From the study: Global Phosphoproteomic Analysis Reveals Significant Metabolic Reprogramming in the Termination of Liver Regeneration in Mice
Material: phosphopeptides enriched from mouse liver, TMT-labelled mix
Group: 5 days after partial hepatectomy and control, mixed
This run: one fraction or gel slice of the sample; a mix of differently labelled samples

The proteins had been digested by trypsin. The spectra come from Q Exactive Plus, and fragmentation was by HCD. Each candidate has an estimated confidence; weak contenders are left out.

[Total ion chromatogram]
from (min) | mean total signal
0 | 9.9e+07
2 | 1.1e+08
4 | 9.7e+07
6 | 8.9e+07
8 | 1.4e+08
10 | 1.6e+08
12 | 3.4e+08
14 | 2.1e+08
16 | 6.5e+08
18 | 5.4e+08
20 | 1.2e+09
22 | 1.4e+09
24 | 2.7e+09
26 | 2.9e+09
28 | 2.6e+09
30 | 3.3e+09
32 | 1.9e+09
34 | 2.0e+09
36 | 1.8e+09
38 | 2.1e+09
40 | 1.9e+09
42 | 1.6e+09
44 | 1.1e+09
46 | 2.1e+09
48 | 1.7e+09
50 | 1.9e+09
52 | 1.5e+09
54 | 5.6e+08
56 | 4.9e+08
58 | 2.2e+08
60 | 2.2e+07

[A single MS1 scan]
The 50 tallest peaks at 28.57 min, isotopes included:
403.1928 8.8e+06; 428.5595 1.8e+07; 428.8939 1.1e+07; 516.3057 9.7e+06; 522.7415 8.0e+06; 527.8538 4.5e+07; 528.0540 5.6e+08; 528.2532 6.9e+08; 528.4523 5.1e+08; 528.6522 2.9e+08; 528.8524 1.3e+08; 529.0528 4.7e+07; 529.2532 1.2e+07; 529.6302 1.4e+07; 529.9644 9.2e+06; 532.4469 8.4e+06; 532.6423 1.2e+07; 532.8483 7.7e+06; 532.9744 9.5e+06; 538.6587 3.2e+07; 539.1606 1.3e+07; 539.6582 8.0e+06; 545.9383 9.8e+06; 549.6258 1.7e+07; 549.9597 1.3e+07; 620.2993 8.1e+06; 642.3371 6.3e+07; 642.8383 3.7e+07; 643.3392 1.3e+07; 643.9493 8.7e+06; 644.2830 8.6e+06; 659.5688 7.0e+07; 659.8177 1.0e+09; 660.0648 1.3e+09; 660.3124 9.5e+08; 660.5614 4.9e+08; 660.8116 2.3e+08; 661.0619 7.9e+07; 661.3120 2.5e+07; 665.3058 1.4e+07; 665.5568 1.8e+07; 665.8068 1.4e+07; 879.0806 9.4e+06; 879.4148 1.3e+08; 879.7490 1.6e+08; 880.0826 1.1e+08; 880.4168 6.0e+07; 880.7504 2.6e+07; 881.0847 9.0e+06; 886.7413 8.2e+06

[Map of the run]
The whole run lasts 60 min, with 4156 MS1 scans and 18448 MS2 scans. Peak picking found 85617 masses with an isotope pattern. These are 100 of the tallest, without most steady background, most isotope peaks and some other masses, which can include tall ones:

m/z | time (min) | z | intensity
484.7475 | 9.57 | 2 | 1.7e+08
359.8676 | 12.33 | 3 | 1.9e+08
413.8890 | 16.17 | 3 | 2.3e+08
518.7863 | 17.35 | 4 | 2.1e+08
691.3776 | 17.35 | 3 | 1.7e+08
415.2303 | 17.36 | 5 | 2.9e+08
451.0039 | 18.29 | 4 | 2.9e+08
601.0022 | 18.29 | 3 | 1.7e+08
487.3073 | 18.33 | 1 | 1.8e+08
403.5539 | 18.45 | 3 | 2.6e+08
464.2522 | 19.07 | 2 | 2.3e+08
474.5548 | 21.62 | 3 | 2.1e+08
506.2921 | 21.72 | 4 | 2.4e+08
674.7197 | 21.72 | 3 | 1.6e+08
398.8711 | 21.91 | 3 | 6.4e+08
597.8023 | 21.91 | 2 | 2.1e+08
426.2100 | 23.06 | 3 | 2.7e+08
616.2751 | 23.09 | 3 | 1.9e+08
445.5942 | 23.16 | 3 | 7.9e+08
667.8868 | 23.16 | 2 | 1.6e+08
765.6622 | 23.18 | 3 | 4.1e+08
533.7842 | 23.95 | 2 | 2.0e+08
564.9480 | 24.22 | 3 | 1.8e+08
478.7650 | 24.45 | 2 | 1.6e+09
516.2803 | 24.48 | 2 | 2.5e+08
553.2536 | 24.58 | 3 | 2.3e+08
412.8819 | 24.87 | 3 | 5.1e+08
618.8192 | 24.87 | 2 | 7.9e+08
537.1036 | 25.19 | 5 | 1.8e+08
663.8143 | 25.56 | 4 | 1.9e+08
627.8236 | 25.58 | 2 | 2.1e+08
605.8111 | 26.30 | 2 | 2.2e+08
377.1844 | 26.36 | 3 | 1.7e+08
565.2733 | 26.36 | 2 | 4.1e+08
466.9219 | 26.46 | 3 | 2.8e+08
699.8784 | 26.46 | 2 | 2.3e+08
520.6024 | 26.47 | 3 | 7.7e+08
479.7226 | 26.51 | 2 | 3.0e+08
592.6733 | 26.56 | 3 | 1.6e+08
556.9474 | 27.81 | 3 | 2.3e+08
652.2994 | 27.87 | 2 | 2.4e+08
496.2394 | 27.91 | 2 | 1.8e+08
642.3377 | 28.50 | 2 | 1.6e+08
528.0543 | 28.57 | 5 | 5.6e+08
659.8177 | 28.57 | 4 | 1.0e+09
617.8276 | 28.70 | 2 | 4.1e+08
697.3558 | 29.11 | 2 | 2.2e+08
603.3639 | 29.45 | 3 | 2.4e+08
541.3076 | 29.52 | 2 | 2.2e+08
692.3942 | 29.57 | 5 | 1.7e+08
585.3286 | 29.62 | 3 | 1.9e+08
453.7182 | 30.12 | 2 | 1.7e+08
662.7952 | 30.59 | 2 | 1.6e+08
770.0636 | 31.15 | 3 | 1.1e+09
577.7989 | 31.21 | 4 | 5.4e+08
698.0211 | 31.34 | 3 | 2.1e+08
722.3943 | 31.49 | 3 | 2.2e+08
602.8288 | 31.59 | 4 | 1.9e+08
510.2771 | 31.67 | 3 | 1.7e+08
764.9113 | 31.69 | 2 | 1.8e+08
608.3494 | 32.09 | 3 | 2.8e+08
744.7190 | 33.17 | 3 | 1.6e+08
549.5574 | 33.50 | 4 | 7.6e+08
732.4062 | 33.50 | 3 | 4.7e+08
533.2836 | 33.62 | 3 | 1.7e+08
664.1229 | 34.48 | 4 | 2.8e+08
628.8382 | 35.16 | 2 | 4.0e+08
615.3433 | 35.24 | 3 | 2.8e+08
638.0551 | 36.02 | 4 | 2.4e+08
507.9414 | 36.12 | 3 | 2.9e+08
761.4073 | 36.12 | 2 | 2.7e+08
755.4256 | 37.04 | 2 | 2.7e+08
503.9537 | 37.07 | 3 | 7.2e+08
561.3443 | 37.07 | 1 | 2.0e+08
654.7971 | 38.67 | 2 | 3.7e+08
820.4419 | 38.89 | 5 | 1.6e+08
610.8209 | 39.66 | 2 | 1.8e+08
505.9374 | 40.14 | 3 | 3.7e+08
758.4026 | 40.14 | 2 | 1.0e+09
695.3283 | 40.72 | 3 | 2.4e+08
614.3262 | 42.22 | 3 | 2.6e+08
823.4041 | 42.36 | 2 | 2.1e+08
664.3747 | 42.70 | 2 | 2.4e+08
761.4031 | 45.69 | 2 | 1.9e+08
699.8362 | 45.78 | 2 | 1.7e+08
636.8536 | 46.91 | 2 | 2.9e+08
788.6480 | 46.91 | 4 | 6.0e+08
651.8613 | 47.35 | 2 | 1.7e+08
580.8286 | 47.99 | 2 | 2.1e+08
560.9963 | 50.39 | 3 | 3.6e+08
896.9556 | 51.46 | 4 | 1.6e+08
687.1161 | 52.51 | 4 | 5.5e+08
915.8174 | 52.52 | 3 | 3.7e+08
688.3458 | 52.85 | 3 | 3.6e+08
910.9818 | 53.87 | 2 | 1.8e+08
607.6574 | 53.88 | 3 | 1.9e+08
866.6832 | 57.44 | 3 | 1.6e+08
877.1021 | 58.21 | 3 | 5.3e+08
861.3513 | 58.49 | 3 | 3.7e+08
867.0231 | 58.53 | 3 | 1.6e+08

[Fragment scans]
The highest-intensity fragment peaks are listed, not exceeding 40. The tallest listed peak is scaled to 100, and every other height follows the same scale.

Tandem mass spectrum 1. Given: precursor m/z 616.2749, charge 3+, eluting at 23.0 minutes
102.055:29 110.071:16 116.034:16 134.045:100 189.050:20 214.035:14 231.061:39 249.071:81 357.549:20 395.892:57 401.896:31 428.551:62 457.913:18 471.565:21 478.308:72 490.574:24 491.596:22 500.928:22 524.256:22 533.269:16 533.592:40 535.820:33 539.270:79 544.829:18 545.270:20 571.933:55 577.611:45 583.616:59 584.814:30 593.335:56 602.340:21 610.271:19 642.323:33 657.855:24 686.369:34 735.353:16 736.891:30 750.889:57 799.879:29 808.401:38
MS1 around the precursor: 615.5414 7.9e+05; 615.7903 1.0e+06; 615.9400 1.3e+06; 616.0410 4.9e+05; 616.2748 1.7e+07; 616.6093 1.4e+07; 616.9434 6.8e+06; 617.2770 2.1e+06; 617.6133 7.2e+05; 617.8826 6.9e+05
Match: (+229.16)-K(+229.16)RET(+79.97)DDEGEDD
Match probability: 0.99
Not ruled out: -
Source protein: Acidic leucine-rich nuclear phosphoprotein 32 family member B (Anp32b, Q9EST5)
What each peak is:
- 102.055: imm. E
- 116.034: y1-H2O
- 134.045: y1
- 231.061: y2-H2O
- 249.071: y2
- 478.308: b4-H3PO4^2
- 535.820: b5-H3PO4^2
- 583.616: p-H3PO4^3
- 584.814: b5^2
- 593.335: b6-H3PO4^2
- 610.271: p-H2O^3
- 642.323: b6^2
- 657.855: b7-H3PO4^2
- 686.369: b8-H3PO4^2
- 735.353: b8^2
- 750.889: b9-H3PO4^2
- 799.879: b9^2
- 808.401: b10-H3PO4^2

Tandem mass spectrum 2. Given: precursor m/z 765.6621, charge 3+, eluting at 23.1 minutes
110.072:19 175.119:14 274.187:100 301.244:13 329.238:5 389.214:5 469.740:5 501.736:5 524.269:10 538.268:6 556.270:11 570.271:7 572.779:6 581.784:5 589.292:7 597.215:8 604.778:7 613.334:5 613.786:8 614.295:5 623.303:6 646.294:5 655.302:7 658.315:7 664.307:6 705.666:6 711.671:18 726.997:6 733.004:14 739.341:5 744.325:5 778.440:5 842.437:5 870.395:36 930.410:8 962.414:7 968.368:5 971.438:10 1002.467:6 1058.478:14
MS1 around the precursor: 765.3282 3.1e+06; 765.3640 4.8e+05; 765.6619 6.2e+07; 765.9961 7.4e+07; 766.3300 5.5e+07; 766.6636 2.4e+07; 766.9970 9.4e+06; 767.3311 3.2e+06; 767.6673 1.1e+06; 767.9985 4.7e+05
Match: (+229.16)-VM(+15.99)HTQC(+57.02)HSTPDS(+79.97)AEDVR
Match probability: 0.99
Not ruled out: -
Source protein: Alpha-2-HS-glycoprotein (Ahsg, P29699)
What each peak is:
- 110.072: imm. H
- 175.119: y1
- 274.187: y2
- 301.244: a1
- 329.238: b1
- 389.214: y3
- 501.736: b6^2
- 570.271: b7^2
- 589.292: y5
- 604.778: b8-H2O^2
- 613.334: b3
- 613.786: b8^2
- 655.302: b9-H2O^2
- 658.315: y6-H3PO4
- 664.307: b9^2
- 733.004: p-H3PO4^3
- 744.325: p-CH4SO^3
- 778.440: b5-CH4SO
- 842.437: b5
- 870.395: y8-H3PO4
- 962.414: b15-H3PO4^2
- 968.368: y8
- 971.438: y9-H3PO4
- 1002.467: b6
- 1058.478: y10-H3PO4

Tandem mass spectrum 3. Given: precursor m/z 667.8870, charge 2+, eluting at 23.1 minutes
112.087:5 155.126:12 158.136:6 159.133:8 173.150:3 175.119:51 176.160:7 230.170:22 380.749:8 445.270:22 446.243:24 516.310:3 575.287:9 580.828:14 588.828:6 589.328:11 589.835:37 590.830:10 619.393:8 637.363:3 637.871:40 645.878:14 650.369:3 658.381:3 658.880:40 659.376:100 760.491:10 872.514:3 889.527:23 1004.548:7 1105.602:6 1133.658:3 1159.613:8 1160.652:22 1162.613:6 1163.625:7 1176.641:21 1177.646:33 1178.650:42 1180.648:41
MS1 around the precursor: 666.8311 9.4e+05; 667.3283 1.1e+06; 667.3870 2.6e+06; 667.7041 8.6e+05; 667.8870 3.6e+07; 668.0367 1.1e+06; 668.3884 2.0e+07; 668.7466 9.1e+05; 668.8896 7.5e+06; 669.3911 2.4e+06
Match: (+229.16)-TDEK(+229.16)VER
Match probability: 0.98
Not ruled out: -
Source protein: Microsomal glutathione S-transferase 1 (Mgst1, Q91VS7)
What each peak is:
- 112.087: imm. R-NH3
- 175.119: y1
- 230.170: cleaved tag
- 380.749: y4^2
- 445.270: y5^2
- 446.243: b2
- 516.310: b5^2
- 575.287: b3
- 580.828: b6^2
- 658.880: p-H2O^2
- 659.376: p-NH3^2
- 760.491: y4
- 872.514: y5-NH3
- 889.527: y5
- 1004.548: y6
- 1160.652: b6

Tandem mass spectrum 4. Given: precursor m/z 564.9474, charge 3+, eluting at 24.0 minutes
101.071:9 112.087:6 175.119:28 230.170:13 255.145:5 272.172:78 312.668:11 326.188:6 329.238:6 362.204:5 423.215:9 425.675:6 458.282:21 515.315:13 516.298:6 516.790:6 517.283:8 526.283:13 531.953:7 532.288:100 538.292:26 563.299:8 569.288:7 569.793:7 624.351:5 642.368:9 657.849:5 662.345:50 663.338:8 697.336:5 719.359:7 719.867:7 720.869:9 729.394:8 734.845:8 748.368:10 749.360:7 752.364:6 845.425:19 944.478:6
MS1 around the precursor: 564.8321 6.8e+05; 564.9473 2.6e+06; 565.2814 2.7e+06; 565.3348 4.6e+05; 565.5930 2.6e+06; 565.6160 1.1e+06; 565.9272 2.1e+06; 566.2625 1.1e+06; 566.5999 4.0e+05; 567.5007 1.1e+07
Match: (+229.16)-VEPSSQSPGRS(+79.97)PR
Match probability: 0.98
Not ruled out: -
Source protein: ELKS/Rab6-interacting/CAST family member 1 (Erc1, Q99MI1)
What each peak is:
- 101.071: imm. Q
- 112.087: imm. R-NH3
- 175.119: y1
- 230.170: cleaved tag
- 255.145: y2-NH3
- 272.172: y2
- 326.188: y6-H3PO4^2
- 329.238: b1
- 458.282: b2
- 532.288: p-H3PO4^3
- 569.288: y11-H3PO4^2
- 569.793: y11-H3PO4^2 iso1
- 624.351: b4-H2O
- 642.368: b4
- 662.345: b11-H3PO4^2
- 729.394: b5
- 944.478: b7

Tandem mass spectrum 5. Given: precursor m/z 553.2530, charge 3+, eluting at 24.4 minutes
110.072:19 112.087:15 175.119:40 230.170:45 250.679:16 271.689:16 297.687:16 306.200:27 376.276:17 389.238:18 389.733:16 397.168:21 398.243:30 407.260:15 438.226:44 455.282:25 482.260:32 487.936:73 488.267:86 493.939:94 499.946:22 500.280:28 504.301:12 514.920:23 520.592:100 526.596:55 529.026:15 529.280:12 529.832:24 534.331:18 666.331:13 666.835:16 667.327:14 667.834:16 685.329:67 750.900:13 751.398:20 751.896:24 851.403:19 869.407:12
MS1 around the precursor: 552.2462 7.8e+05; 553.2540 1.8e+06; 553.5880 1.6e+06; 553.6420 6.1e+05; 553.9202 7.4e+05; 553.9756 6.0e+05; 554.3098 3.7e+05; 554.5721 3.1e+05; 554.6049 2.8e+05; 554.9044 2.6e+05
Match: (+229.16)-RRS(+79.97)PS(+79.97)PYYSR
Match probability: 0.90
Not ruled out: -
Source protein: Transformer-2 protein homolog beta (Tra2b, P62996) (or a close relative)
What each peak is:
- 112.087: imm. R-NH3
- 175.119: y1
- 230.170: cleaved tag
- 271.689: b2^2
- 306.200: b3-H3PO4^2
- 438.226: b5-H3PO4^2
- 520.592: p-H3PO4^3
- 667.327: y5-H2O
- 685.329: y5
- 851.403: y7-H3PO4

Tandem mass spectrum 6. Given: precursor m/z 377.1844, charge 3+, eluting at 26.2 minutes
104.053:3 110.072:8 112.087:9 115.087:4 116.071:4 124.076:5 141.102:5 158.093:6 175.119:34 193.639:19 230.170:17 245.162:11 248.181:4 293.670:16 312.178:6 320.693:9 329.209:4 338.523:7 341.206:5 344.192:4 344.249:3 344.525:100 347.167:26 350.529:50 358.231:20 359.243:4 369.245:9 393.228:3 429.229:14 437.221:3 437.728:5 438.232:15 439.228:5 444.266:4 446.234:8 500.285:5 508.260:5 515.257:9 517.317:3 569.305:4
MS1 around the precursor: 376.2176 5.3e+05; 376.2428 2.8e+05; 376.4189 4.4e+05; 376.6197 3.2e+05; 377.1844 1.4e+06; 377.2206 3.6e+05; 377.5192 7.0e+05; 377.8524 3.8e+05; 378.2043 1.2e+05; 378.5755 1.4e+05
Match: (+229.16)-RMS(+79.97)VGDR
Match probability: 0.99
Not ruled out: -
Source protein: Tensin-1 (Tns1, E9Q0S6)
What each peak is:
- 104.053: imm. M
- 112.087: imm. R-NH3
- 158.093: y1-NH3
- 175.119: y1
- 193.639: b1^2
- 230.170: cleaved tag
- 293.670: b3-H3PO4^2
- 344.525: p-H3PO4^3
- 347.167: y3
- 429.229: b6-H3PO4^2
- 446.234: y4
- 500.285: b2-NH3
- 515.257: y5-H3PO4
- 517.317: b2

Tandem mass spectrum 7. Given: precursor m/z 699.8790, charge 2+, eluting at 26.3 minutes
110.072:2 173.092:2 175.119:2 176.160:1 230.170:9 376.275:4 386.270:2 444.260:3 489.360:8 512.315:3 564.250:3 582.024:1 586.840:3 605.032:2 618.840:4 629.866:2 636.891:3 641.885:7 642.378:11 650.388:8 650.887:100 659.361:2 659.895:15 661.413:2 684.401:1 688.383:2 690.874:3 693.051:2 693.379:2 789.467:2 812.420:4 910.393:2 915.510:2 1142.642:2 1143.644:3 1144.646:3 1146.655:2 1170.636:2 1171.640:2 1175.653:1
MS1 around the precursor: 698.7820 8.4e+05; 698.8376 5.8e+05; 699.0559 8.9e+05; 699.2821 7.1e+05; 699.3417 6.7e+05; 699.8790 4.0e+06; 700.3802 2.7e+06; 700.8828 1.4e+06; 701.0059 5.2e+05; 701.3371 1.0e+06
Match: (+229.16)-RGS(+79.97)QGDIK(+229.16)
Match probability: 0.99
Not ruled out: -
Source protein: PDZ and LIM domain protein 5 (Pdlim5, Q8CI51)
What each peak is:
- 230.170: cleaved tag
- 376.275: y1
- 386.270: b1
- 489.360: y2
- 512.315: b3-H3PO4
- 650.887: p-H3PO4^2
- 661.413: y4
- 690.874: p-H2O^2
- 789.467: y5
- 812.420: b6-H3PO4
- 910.393: b6
- 915.510: y7-H3PO4

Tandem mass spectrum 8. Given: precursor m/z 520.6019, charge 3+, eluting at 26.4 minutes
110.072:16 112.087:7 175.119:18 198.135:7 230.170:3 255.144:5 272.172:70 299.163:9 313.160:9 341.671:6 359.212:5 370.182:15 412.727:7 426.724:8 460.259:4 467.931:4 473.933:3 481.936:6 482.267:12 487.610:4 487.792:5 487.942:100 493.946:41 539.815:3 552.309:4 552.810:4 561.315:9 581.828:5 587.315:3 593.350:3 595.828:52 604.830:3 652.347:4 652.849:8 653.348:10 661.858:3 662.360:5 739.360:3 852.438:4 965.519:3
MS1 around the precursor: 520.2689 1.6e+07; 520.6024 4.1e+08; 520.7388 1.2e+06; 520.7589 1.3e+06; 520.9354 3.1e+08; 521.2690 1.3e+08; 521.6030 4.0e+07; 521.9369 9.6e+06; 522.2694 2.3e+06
Match: (+229.16)-EEHGGLIRS(+79.97)PR
Match probability: 0.99
Not ruled out: -
Source protein: Splicing factor U2AF 65 kDa subunit (U2af2, P26369)
What each peak is:
- 110.072: imm. H
- 112.087: imm. R-NH3
- 175.119: y1
- 230.170: cleaved tag
- 255.144: y2-NH3
- 272.172: y2
- 313.160: b3^2
- 341.671: b4^2
- 359.212: b1
- 370.182: b5^2
- 426.724: b6^2
- 460.259: a2
- 487.942: p-H3PO4^3
- 552.309: b8-H2O^2
- 552.810: b8-H2O^2 iso1
- 561.315: b8^2
- 595.828: b9-H3PO4^2
- 739.360: b5
- 852.438: b6
- 965.519: b7

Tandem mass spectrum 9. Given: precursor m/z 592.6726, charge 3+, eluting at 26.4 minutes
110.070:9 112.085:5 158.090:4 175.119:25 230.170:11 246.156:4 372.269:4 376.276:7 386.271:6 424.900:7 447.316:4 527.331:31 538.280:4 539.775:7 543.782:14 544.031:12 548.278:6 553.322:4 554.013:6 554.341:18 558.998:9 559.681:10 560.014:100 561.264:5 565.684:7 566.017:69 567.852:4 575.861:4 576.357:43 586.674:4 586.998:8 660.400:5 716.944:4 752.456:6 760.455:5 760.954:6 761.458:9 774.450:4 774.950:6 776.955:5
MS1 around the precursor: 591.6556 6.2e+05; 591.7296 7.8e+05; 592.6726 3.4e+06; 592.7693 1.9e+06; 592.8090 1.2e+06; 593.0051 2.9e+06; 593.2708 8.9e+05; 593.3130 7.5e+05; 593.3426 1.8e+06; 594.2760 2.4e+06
Match: (+229.16)-RK(+229.16)PGAGGS(+79.97)PALAR
Match probability: 0.99
Not ruled out: -
Source protein: MAP7 domain-containing protein 1 (Map7d1, A2AJI0)
What each peak is:
- 158.090: y1-NH3
- 175.119: y1
- 230.170: cleaved tag
- 246.156: y2
- 372.269: b2^2
- 386.271: b1
- 527.331: y5
- 560.014: p-H3PO4^3
- 576.357: b8-H3PO4^2
- 586.674: p-H2O^3
- 586.998: p-NH3^3
- 660.400: b10-H3PO4^2
- 716.944: b11-H3PO4^2
- 752.456: b12-H3PO4^2

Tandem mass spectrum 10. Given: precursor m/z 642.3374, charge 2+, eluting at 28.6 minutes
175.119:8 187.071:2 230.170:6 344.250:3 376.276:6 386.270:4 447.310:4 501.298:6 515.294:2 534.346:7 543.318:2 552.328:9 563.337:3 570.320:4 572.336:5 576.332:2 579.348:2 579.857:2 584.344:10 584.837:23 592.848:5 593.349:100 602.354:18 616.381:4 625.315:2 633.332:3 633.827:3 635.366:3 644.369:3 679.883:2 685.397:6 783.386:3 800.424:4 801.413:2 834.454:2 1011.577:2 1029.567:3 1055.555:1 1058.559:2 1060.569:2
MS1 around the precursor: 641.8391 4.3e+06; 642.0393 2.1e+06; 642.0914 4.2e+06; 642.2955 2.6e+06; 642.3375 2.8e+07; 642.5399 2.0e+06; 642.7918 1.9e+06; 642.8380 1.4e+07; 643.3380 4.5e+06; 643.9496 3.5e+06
Match: (+229.16)-RDS(+79.97)VLAASR
Match probability: 0.95
Not ruled out: (+229.16)-RDSVLAAS(+79.97)R, 0.05
Same sequence; the site is what is uncertain.
Source protein: Inositol 1,4,5-trisphosphate-gated calcium channel ITPR1 (Itpr1, P11881)
What each peak is, assuming the first:
- 175.119: y1
- 230.170: cleaved tag
- 386.270: b1
- 501.298: b2
- 570.320: b3-H3PO4
- 593.349: p-H3PO4^2
- 616.381: y6
- 633.332: p-H2O^2
- 633.827: p-NH3^2
- 685.397: y7-H3PO4
- 783.386: y7
- 800.424: y8-H3PO4
- 1011.577: b8-H3PO4

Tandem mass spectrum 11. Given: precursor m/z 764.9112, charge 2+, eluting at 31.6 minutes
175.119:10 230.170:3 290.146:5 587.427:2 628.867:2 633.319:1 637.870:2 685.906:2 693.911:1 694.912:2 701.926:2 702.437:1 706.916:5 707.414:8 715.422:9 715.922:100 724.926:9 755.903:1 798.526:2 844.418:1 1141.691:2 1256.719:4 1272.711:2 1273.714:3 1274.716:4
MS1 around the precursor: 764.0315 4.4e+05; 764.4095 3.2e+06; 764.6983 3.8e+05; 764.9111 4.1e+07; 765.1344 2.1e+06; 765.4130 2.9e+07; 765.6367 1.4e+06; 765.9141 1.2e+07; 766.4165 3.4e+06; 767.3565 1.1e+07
Match: (+229.16)-K(+229.16)AAS(+79.97)LTEDR
Match probability: 0.98
Not ruled out: -
Source protein: Eukaryotic translation initiation factor 4 gamma 1 (Eif4g1, Q6NZJ6)
What each peak is:
- 175.119: y1
- 230.170: cleaved tag
- 290.146: y2
- 587.427: b1
- 628.867: b8-H3PO4^2
- 633.319: y5
- 715.922: p-H3PO4^2
- 755.903: p-H2O^2
- 798.526: b4-H3PO4
- 844.418: y8-H3PO4
- 1141.691: b7-H3PO4
- 1256.719: b8-H3PO4

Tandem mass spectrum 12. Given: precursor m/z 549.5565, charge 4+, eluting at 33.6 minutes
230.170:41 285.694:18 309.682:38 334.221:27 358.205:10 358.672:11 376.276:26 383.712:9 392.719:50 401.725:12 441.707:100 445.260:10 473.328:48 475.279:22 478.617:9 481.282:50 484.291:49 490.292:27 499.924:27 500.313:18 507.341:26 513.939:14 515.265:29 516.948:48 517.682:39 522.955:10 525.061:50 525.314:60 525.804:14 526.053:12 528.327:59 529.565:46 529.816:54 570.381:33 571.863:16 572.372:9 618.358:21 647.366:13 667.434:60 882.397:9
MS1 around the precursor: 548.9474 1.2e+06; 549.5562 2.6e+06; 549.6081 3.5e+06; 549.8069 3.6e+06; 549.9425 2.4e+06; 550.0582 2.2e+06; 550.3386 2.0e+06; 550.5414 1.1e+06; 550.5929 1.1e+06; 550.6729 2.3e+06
Match: (+229.16)-SES(+79.97)PK(+229.16)EPEQLRK(+229.16)
Match probability: 0.75
Not ruled out: (+229.16)-S(+79.97)ESPK(+229.16)EPEQLRK(+229.16), 0.15
Same sequence; the site is what is uncertain.
Source protein: Heterogeneous nuclear ribonucleoprotein A1 (Hnrnpa1, P49312)
What each peak is, assuming the first:
- 230.170: cleaved tag
- 376.276: y1
- 500.313: y6^2
- 515.265: b3-H3PO4
- 525.061: p-H3PO4^4
- 525.314: p-H3PO4^4 iso1
- 528.327: y9^3

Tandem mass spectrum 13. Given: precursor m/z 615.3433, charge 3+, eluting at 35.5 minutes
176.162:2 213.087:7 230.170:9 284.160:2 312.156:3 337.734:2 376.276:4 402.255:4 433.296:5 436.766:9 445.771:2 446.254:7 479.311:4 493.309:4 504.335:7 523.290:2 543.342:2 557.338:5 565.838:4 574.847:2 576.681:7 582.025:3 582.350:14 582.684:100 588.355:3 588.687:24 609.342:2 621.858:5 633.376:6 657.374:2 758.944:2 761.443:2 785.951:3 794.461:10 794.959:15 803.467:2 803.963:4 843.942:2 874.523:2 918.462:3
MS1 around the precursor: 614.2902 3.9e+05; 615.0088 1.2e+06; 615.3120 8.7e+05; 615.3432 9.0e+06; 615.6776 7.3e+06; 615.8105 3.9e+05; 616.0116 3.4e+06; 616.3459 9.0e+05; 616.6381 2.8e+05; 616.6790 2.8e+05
Match: (+229.16)-SK(+229.16)ES(+79.97)LQEAGK(+229.16)
Match probability: 0.98
Not ruled out: -
Source protein: Monocarboxylate transporter 1 (Slc16a1, P53986)
What each peak is:
- 230.170: cleaved tag
- 337.734: b2^2
- 376.276: y1
- 402.255: b3^2
- 433.296: y2
- 436.766: b4-H3PO4^2
- 493.309: b5-H3PO4^2
- 504.335: y3
- 557.338: b6-H3PO4^2
- 582.684: p-H3PO4^3
- 609.342: p-H2O^3
- 621.858: b7-H3PO4^2
- 633.376: y4
- 657.374: b8-H3PO4^2
- 761.443: y5
- 874.523: y6

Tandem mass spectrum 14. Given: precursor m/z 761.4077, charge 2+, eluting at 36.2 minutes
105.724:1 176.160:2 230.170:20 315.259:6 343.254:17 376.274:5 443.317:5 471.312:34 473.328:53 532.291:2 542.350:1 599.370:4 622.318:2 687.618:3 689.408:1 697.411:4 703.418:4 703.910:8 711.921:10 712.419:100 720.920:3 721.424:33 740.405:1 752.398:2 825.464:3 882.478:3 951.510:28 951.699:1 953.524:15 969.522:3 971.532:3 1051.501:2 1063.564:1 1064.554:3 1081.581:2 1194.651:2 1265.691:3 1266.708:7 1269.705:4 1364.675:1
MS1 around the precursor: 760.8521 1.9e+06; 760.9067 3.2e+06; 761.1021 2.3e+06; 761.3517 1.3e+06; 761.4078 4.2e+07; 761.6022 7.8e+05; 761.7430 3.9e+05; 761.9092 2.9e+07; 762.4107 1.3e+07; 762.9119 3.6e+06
Match: (+229.16)-LQPEQGS(+79.97)PK(+229.16)
Match probability: 0.99
Not ruled out: -
Source protein: Apoptotic chromatin condensation inducer in the nucleus (Acin1, Q9JIX8)
What each peak is:
- 230.170: cleaved tag
- 315.259: a1
- 343.254: b1
- 376.274: y1
- 443.317: a2
- 471.312: b2
- 473.328: y2
- 542.350: y3-H3PO4
- 599.370: y4-H3PO4
- 622.318: y3-H2O
- 697.411: b4
- 712.419: p-H3PO4^2
- 752.398: p-H2O^2
- 825.464: b5
- 951.510: b7-H3PO4
- 953.524: y7-H3PO4
- 1051.501: y7
- 1081.581: y8-H3PO4

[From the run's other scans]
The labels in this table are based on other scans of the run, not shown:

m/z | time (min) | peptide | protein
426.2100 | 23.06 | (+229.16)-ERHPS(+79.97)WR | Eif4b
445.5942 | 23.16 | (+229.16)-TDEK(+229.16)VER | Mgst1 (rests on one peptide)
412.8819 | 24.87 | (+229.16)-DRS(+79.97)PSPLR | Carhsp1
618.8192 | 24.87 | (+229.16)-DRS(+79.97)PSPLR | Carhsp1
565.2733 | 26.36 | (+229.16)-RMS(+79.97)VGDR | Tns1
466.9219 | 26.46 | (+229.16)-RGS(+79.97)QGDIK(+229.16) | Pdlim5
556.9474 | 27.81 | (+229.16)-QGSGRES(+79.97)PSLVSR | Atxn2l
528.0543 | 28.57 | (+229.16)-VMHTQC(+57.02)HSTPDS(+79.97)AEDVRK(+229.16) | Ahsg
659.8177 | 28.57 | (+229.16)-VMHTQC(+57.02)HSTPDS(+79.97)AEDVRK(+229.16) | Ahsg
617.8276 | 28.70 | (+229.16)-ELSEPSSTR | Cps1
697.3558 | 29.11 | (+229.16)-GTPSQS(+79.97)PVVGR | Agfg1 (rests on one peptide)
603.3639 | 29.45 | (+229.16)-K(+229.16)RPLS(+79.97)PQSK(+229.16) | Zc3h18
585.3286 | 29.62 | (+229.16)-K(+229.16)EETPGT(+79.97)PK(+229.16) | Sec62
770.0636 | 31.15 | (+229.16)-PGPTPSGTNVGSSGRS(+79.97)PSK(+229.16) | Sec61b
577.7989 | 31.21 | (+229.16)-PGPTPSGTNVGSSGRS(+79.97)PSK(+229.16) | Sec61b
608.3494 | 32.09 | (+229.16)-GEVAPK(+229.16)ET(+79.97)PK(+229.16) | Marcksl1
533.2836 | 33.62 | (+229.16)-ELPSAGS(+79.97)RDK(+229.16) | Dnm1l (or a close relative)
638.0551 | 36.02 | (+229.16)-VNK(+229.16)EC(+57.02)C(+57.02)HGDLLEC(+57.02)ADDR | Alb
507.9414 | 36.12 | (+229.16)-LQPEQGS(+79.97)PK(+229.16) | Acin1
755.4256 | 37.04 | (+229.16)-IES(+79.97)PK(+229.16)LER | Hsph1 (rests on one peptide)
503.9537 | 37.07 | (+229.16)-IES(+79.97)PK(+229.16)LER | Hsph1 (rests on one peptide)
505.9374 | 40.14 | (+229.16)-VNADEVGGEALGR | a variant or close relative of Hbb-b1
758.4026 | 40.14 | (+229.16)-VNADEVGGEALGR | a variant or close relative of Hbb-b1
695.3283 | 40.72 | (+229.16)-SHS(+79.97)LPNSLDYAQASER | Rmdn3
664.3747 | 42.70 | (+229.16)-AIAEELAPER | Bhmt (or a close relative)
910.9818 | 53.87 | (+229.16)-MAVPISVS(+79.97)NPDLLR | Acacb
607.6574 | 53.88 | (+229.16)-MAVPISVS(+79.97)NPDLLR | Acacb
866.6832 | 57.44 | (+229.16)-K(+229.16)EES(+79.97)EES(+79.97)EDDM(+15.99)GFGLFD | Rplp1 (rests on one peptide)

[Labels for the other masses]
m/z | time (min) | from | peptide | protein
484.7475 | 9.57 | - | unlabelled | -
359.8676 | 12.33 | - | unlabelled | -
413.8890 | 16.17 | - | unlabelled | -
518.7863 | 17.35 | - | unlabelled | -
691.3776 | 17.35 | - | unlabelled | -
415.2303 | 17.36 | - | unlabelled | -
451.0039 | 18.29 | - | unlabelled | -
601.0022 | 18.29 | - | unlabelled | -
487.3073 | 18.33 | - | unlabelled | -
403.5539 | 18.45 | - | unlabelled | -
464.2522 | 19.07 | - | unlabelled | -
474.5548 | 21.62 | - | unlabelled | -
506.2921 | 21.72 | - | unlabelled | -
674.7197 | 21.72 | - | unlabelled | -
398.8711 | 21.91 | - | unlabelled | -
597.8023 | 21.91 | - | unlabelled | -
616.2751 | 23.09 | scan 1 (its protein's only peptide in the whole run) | (+229.16)-K(+229.16)RET(+79.97)DDEGEDD | Anp32b (rests on one peptide)
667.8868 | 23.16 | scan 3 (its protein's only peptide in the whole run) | (+229.16)-TDEK(+229.16)VER | Mgst1 (rests on one peptide)
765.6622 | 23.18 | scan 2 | (+229.16)-VM(+15.99)HTQC(+57.02)HSTPDS(+79.97)AEDVR | Ahsg
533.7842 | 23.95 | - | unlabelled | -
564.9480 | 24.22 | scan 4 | (+229.16)-VEPSSQSPGRS(+79.97)PR | Erc1
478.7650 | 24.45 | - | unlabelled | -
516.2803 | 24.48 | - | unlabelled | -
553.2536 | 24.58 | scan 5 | (+229.16)-RRS(+79.97)PS(+79.97)PYYSR | Tra2b (or a close relative)
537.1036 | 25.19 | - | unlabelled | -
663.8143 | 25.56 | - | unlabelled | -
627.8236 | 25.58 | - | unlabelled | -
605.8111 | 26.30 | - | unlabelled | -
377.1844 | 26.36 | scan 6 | (+229.16)-RMS(+79.97)VGDR | Tns1
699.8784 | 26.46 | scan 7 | (+229.16)-RGS(+79.97)QGDIK(+229.16) | Pdlim5
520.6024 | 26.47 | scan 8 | (+229.16)-EEHGGLIRS(+79.97)PR | U2af2
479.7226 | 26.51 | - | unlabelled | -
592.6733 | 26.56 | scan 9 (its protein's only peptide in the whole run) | (+229.16)-RK(+229.16)PGAGGS(+79.97)PALAR | Map7d1 (rests on one peptide)
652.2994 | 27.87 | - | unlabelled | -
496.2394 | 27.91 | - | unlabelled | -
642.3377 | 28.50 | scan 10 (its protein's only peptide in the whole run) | (+229.16)-RDS(+79.97)VLAASR (site uncertain) | Itpr1 (rests on one peptide)
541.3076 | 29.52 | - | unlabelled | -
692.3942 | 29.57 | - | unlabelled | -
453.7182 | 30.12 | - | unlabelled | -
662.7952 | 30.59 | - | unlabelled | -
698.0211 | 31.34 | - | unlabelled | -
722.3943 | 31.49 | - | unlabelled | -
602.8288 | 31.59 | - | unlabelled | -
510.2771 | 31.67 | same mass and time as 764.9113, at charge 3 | (+229.16)-K(+229.16)AAS(+79.97)LTEDR | Eif4g1
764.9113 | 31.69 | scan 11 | (+229.16)-K(+229.16)AAS(+79.97)LTEDR | Eif4g1
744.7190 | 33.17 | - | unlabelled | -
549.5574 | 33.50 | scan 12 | (+229.16)-SES(+79.97)PK(+229.16)EPEQLRK(+229.16) (site uncertain) | Hnrnpa1
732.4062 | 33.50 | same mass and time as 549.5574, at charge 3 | (+229.16)-SES(+79.97)PK(+229.16)EPEQLRK(+229.16) (site uncertain) | Hnrnpa1
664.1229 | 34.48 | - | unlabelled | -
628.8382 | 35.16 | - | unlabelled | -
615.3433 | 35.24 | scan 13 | (+229.16)-SK(+229.16)ES(+79.97)LQEAGK(+229.16) | Slc16a1
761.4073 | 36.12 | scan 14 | (+229.16)-LQPEQGS(+79.97)PK(+229.16) | Acin1
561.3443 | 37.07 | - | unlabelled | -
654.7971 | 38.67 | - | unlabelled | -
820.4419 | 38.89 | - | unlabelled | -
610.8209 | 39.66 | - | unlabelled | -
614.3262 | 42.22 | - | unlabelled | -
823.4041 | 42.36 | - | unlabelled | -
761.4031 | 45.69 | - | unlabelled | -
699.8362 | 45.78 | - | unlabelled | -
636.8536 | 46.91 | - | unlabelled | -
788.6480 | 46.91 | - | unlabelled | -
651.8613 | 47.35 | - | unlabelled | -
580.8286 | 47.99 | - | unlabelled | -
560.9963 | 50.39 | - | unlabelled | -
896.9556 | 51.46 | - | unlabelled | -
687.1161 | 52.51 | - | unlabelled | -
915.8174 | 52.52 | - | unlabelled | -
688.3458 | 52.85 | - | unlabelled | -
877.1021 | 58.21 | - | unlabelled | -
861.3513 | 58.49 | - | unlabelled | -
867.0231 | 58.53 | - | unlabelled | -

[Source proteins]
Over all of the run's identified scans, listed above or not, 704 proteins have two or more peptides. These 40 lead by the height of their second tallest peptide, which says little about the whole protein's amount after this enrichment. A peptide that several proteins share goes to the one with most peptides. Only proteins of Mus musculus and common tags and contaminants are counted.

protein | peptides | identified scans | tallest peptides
Alpha-2-HS-glycoprotein (Ahsg, P29699) | 5 | 41 | 5.6e+08 4.1e+08 1.1e+07
Splicing factor U2AF 65 kDa subunit (U2af2, P26369) | 2 | 14 | 7.7e+08 1.5e+08
Keratin, type I cytoskeletal 18 (Krt18, P05784) | 9 | 18 | 1.3e+08 1.2e+08 1.1e+08
Serine/arginine repetitive matrix protein 1 (Srrm1, Q52KI8) | 37 | 152 | 2.3e+08 1.1e+08 7.6e+07
Carbamoyl-phosphate synthase [ammonia], mitochondrial (Cps1, Q8C196) | 12 | 28 | 4.1e+08 1.1e+08 9.2e+07
Hemoglobin subunit beta-1 (Hbb-b1, P02088) | 10 | 30 | 1.0e+09 9.7e+07 9.7e+06
Albumin (Alb, P07724) | 13 | 23 | 2.4e+08 9.6e+07 6.1e+07
Glycine N-methyltransferase (Gnmt, Q9QXF8) | 4 | 11 | 1.0e+08 6.0e+07 3.3e+06
Bcl-2-associated transcription factor 1 (Bclaf1, Q8K019) | 17 | 32 | 6.6e+07 5.8e+07 1.7e+07
Eukaryotic translation initiation factor 4B (Eif4b, Q8BGD9) | 7 | 19 | 2.7e+08 5.7e+07 1.0e+07
Transformer-2 protein homolog beta (Tra2b, P62996) | 9 | 44 | 2.3e+08 4.9e+07 3.0e+07
Cytosolic 10-formyltetrahydrofolate dehydrogenase (Aldh1l1, Q8R0Y6) | 5 | 11 | 4.4e+07 4.3e+07 1.3e+07
MARCKS-related protein (Marcksl1, P28667) | 2 | 6 | 2.8e+08 3.9e+07
Betaine--homocysteine S-methyltransferase 1 (Bhmt, O35490) | 9 | 15 | 2.4e+08 3.6e+07 6.0e+06
NSFL1 cofactor p47 (Nsfl1c, Q9CZ44) | 3 | 11 | 4.7e+07 3.5e+07 3.2e+07
Cytochrome b5 (Cyb5a, P56395) | 2 | 2 | 3.9e+07 3.4e+07
Catenin delta-1 (Ctnnd1, P30999) | 12 | 26 | 4.5e+07 3.1e+07 2.5e+07
Glutathione S-transferase Mu 1 (Gstm1, P10649) | 7 | 28 | 4.5e+07 3.0e+07 1.1e+07
Tight junction protein 2 (Tjp2, Q9Z0U1) | 12 | 20 | 4.3e+07 2.9e+07 1.1e+07
Zinc finger CCCH domain-containing protein 18 (Zc3h18, Q0P678) | 5 | 12 | 2.4e+08 2.9e+07 2.6e+07
Eukaryotic translation initiation factor 4 gamma 1 (Eif4g1, Q6NZJ6) | 5 | 11 | 1.8e+08 2.9e+07 6.1e+06
Elongation factor 2 (Eef2, P58252) | 5 | 16 | 3.9e+07 2.8e+07 7.2e+06
LIM domain only 7 (Lmo7, A0AAQ4VMW3) | 8 | 19 | 3.2e+07 2.7e+07 1.1e+07
Melanoma inhibitory activity protein 2 (Mia2, Q91ZV0) | 5 | 9 | 5.1e+07 2.7e+07 2.6e+06
Microtubule-associated protein 4 (Map4, P27546) | 6 | 25 | 7.2e+07 2.6e+07 2.7e+06
Major urinary protein 1 (Mup1, P11588) (or a close relative) | 3 | 10 | 8.4e+07 2.4e+07 2.7e+06
5'-AMP-activated protein kinase catalytic subunit alpha-2 (Prkaa2, Q8BRK8) | 3 | 10 | 2.4e+07 2.4e+07 2.0e+06
Glyceraldehyde-3-phosphate dehydrogenase (Gapdh, P16858) | 4 | 9 | 3.4e+07 2.4e+07 3.0e+06
Heterogeneous nuclear ribonucleoprotein A1 (Hnrnpa1, P49312) | 3 | 6 | 7.6e+08 2.4e+07 0
E3 ubiquitin-protein ligase RBBP6 (Rbbp6, P97868) | 7 | 16 | 7.7e+07 2.3e+07 7.8e+06
Aldehyde dehydrogenase, mitochondrial (Aldh2, P47738) | 3 | 8 | 4.6e+07 2.3e+07 1.2e+07
La-related protein 4B (Larp4b, Q6A0A2) | 5 | 21 | 3.6e+07 2.2e+07 4.8e+06
Serine/threonine-protein kinase PRP4 homolog (Prp4k, Q61136) | 5 | 6 | 5.8e+07 2.2e+07 2.1e+07
Alpha-enolase (Eno1, P17182) | 3 | 4 | 2.5e+07 2.1e+07 1.4e+05
Serine/arginine repetitive matrix protein 2 (Srrm2, Q8BTI8) | 41 | 79 | 5.9e+07 2.0e+07 1.9e+07
Kinesin family member 13B (Kif13b, A0A286YCV9) | 8 | 18 | 8.4e+07 2.0e+07 1.0e+07
Heat shock cognate 71 kDa protein (Hspa8, P63017) | 6 | 10 | 3.3e+07 2.0e+07 1.4e+07
ATP-dependent RNA helicase DDX3X (Ddx3x, Q62167) | 6 | 10 | 2.3e+07 2.0e+07 2.0e+06
Glutamate dehydrogenase 1, mitochondrial (Glud1, P26443) | 5 | 9 | 3.8e+07 2.0e+07 1.7e+07
Tight junction protein 1 (Tjp1, P39447) | 6 | 7 | 2.4e+07 2.0e+07 2.1e+06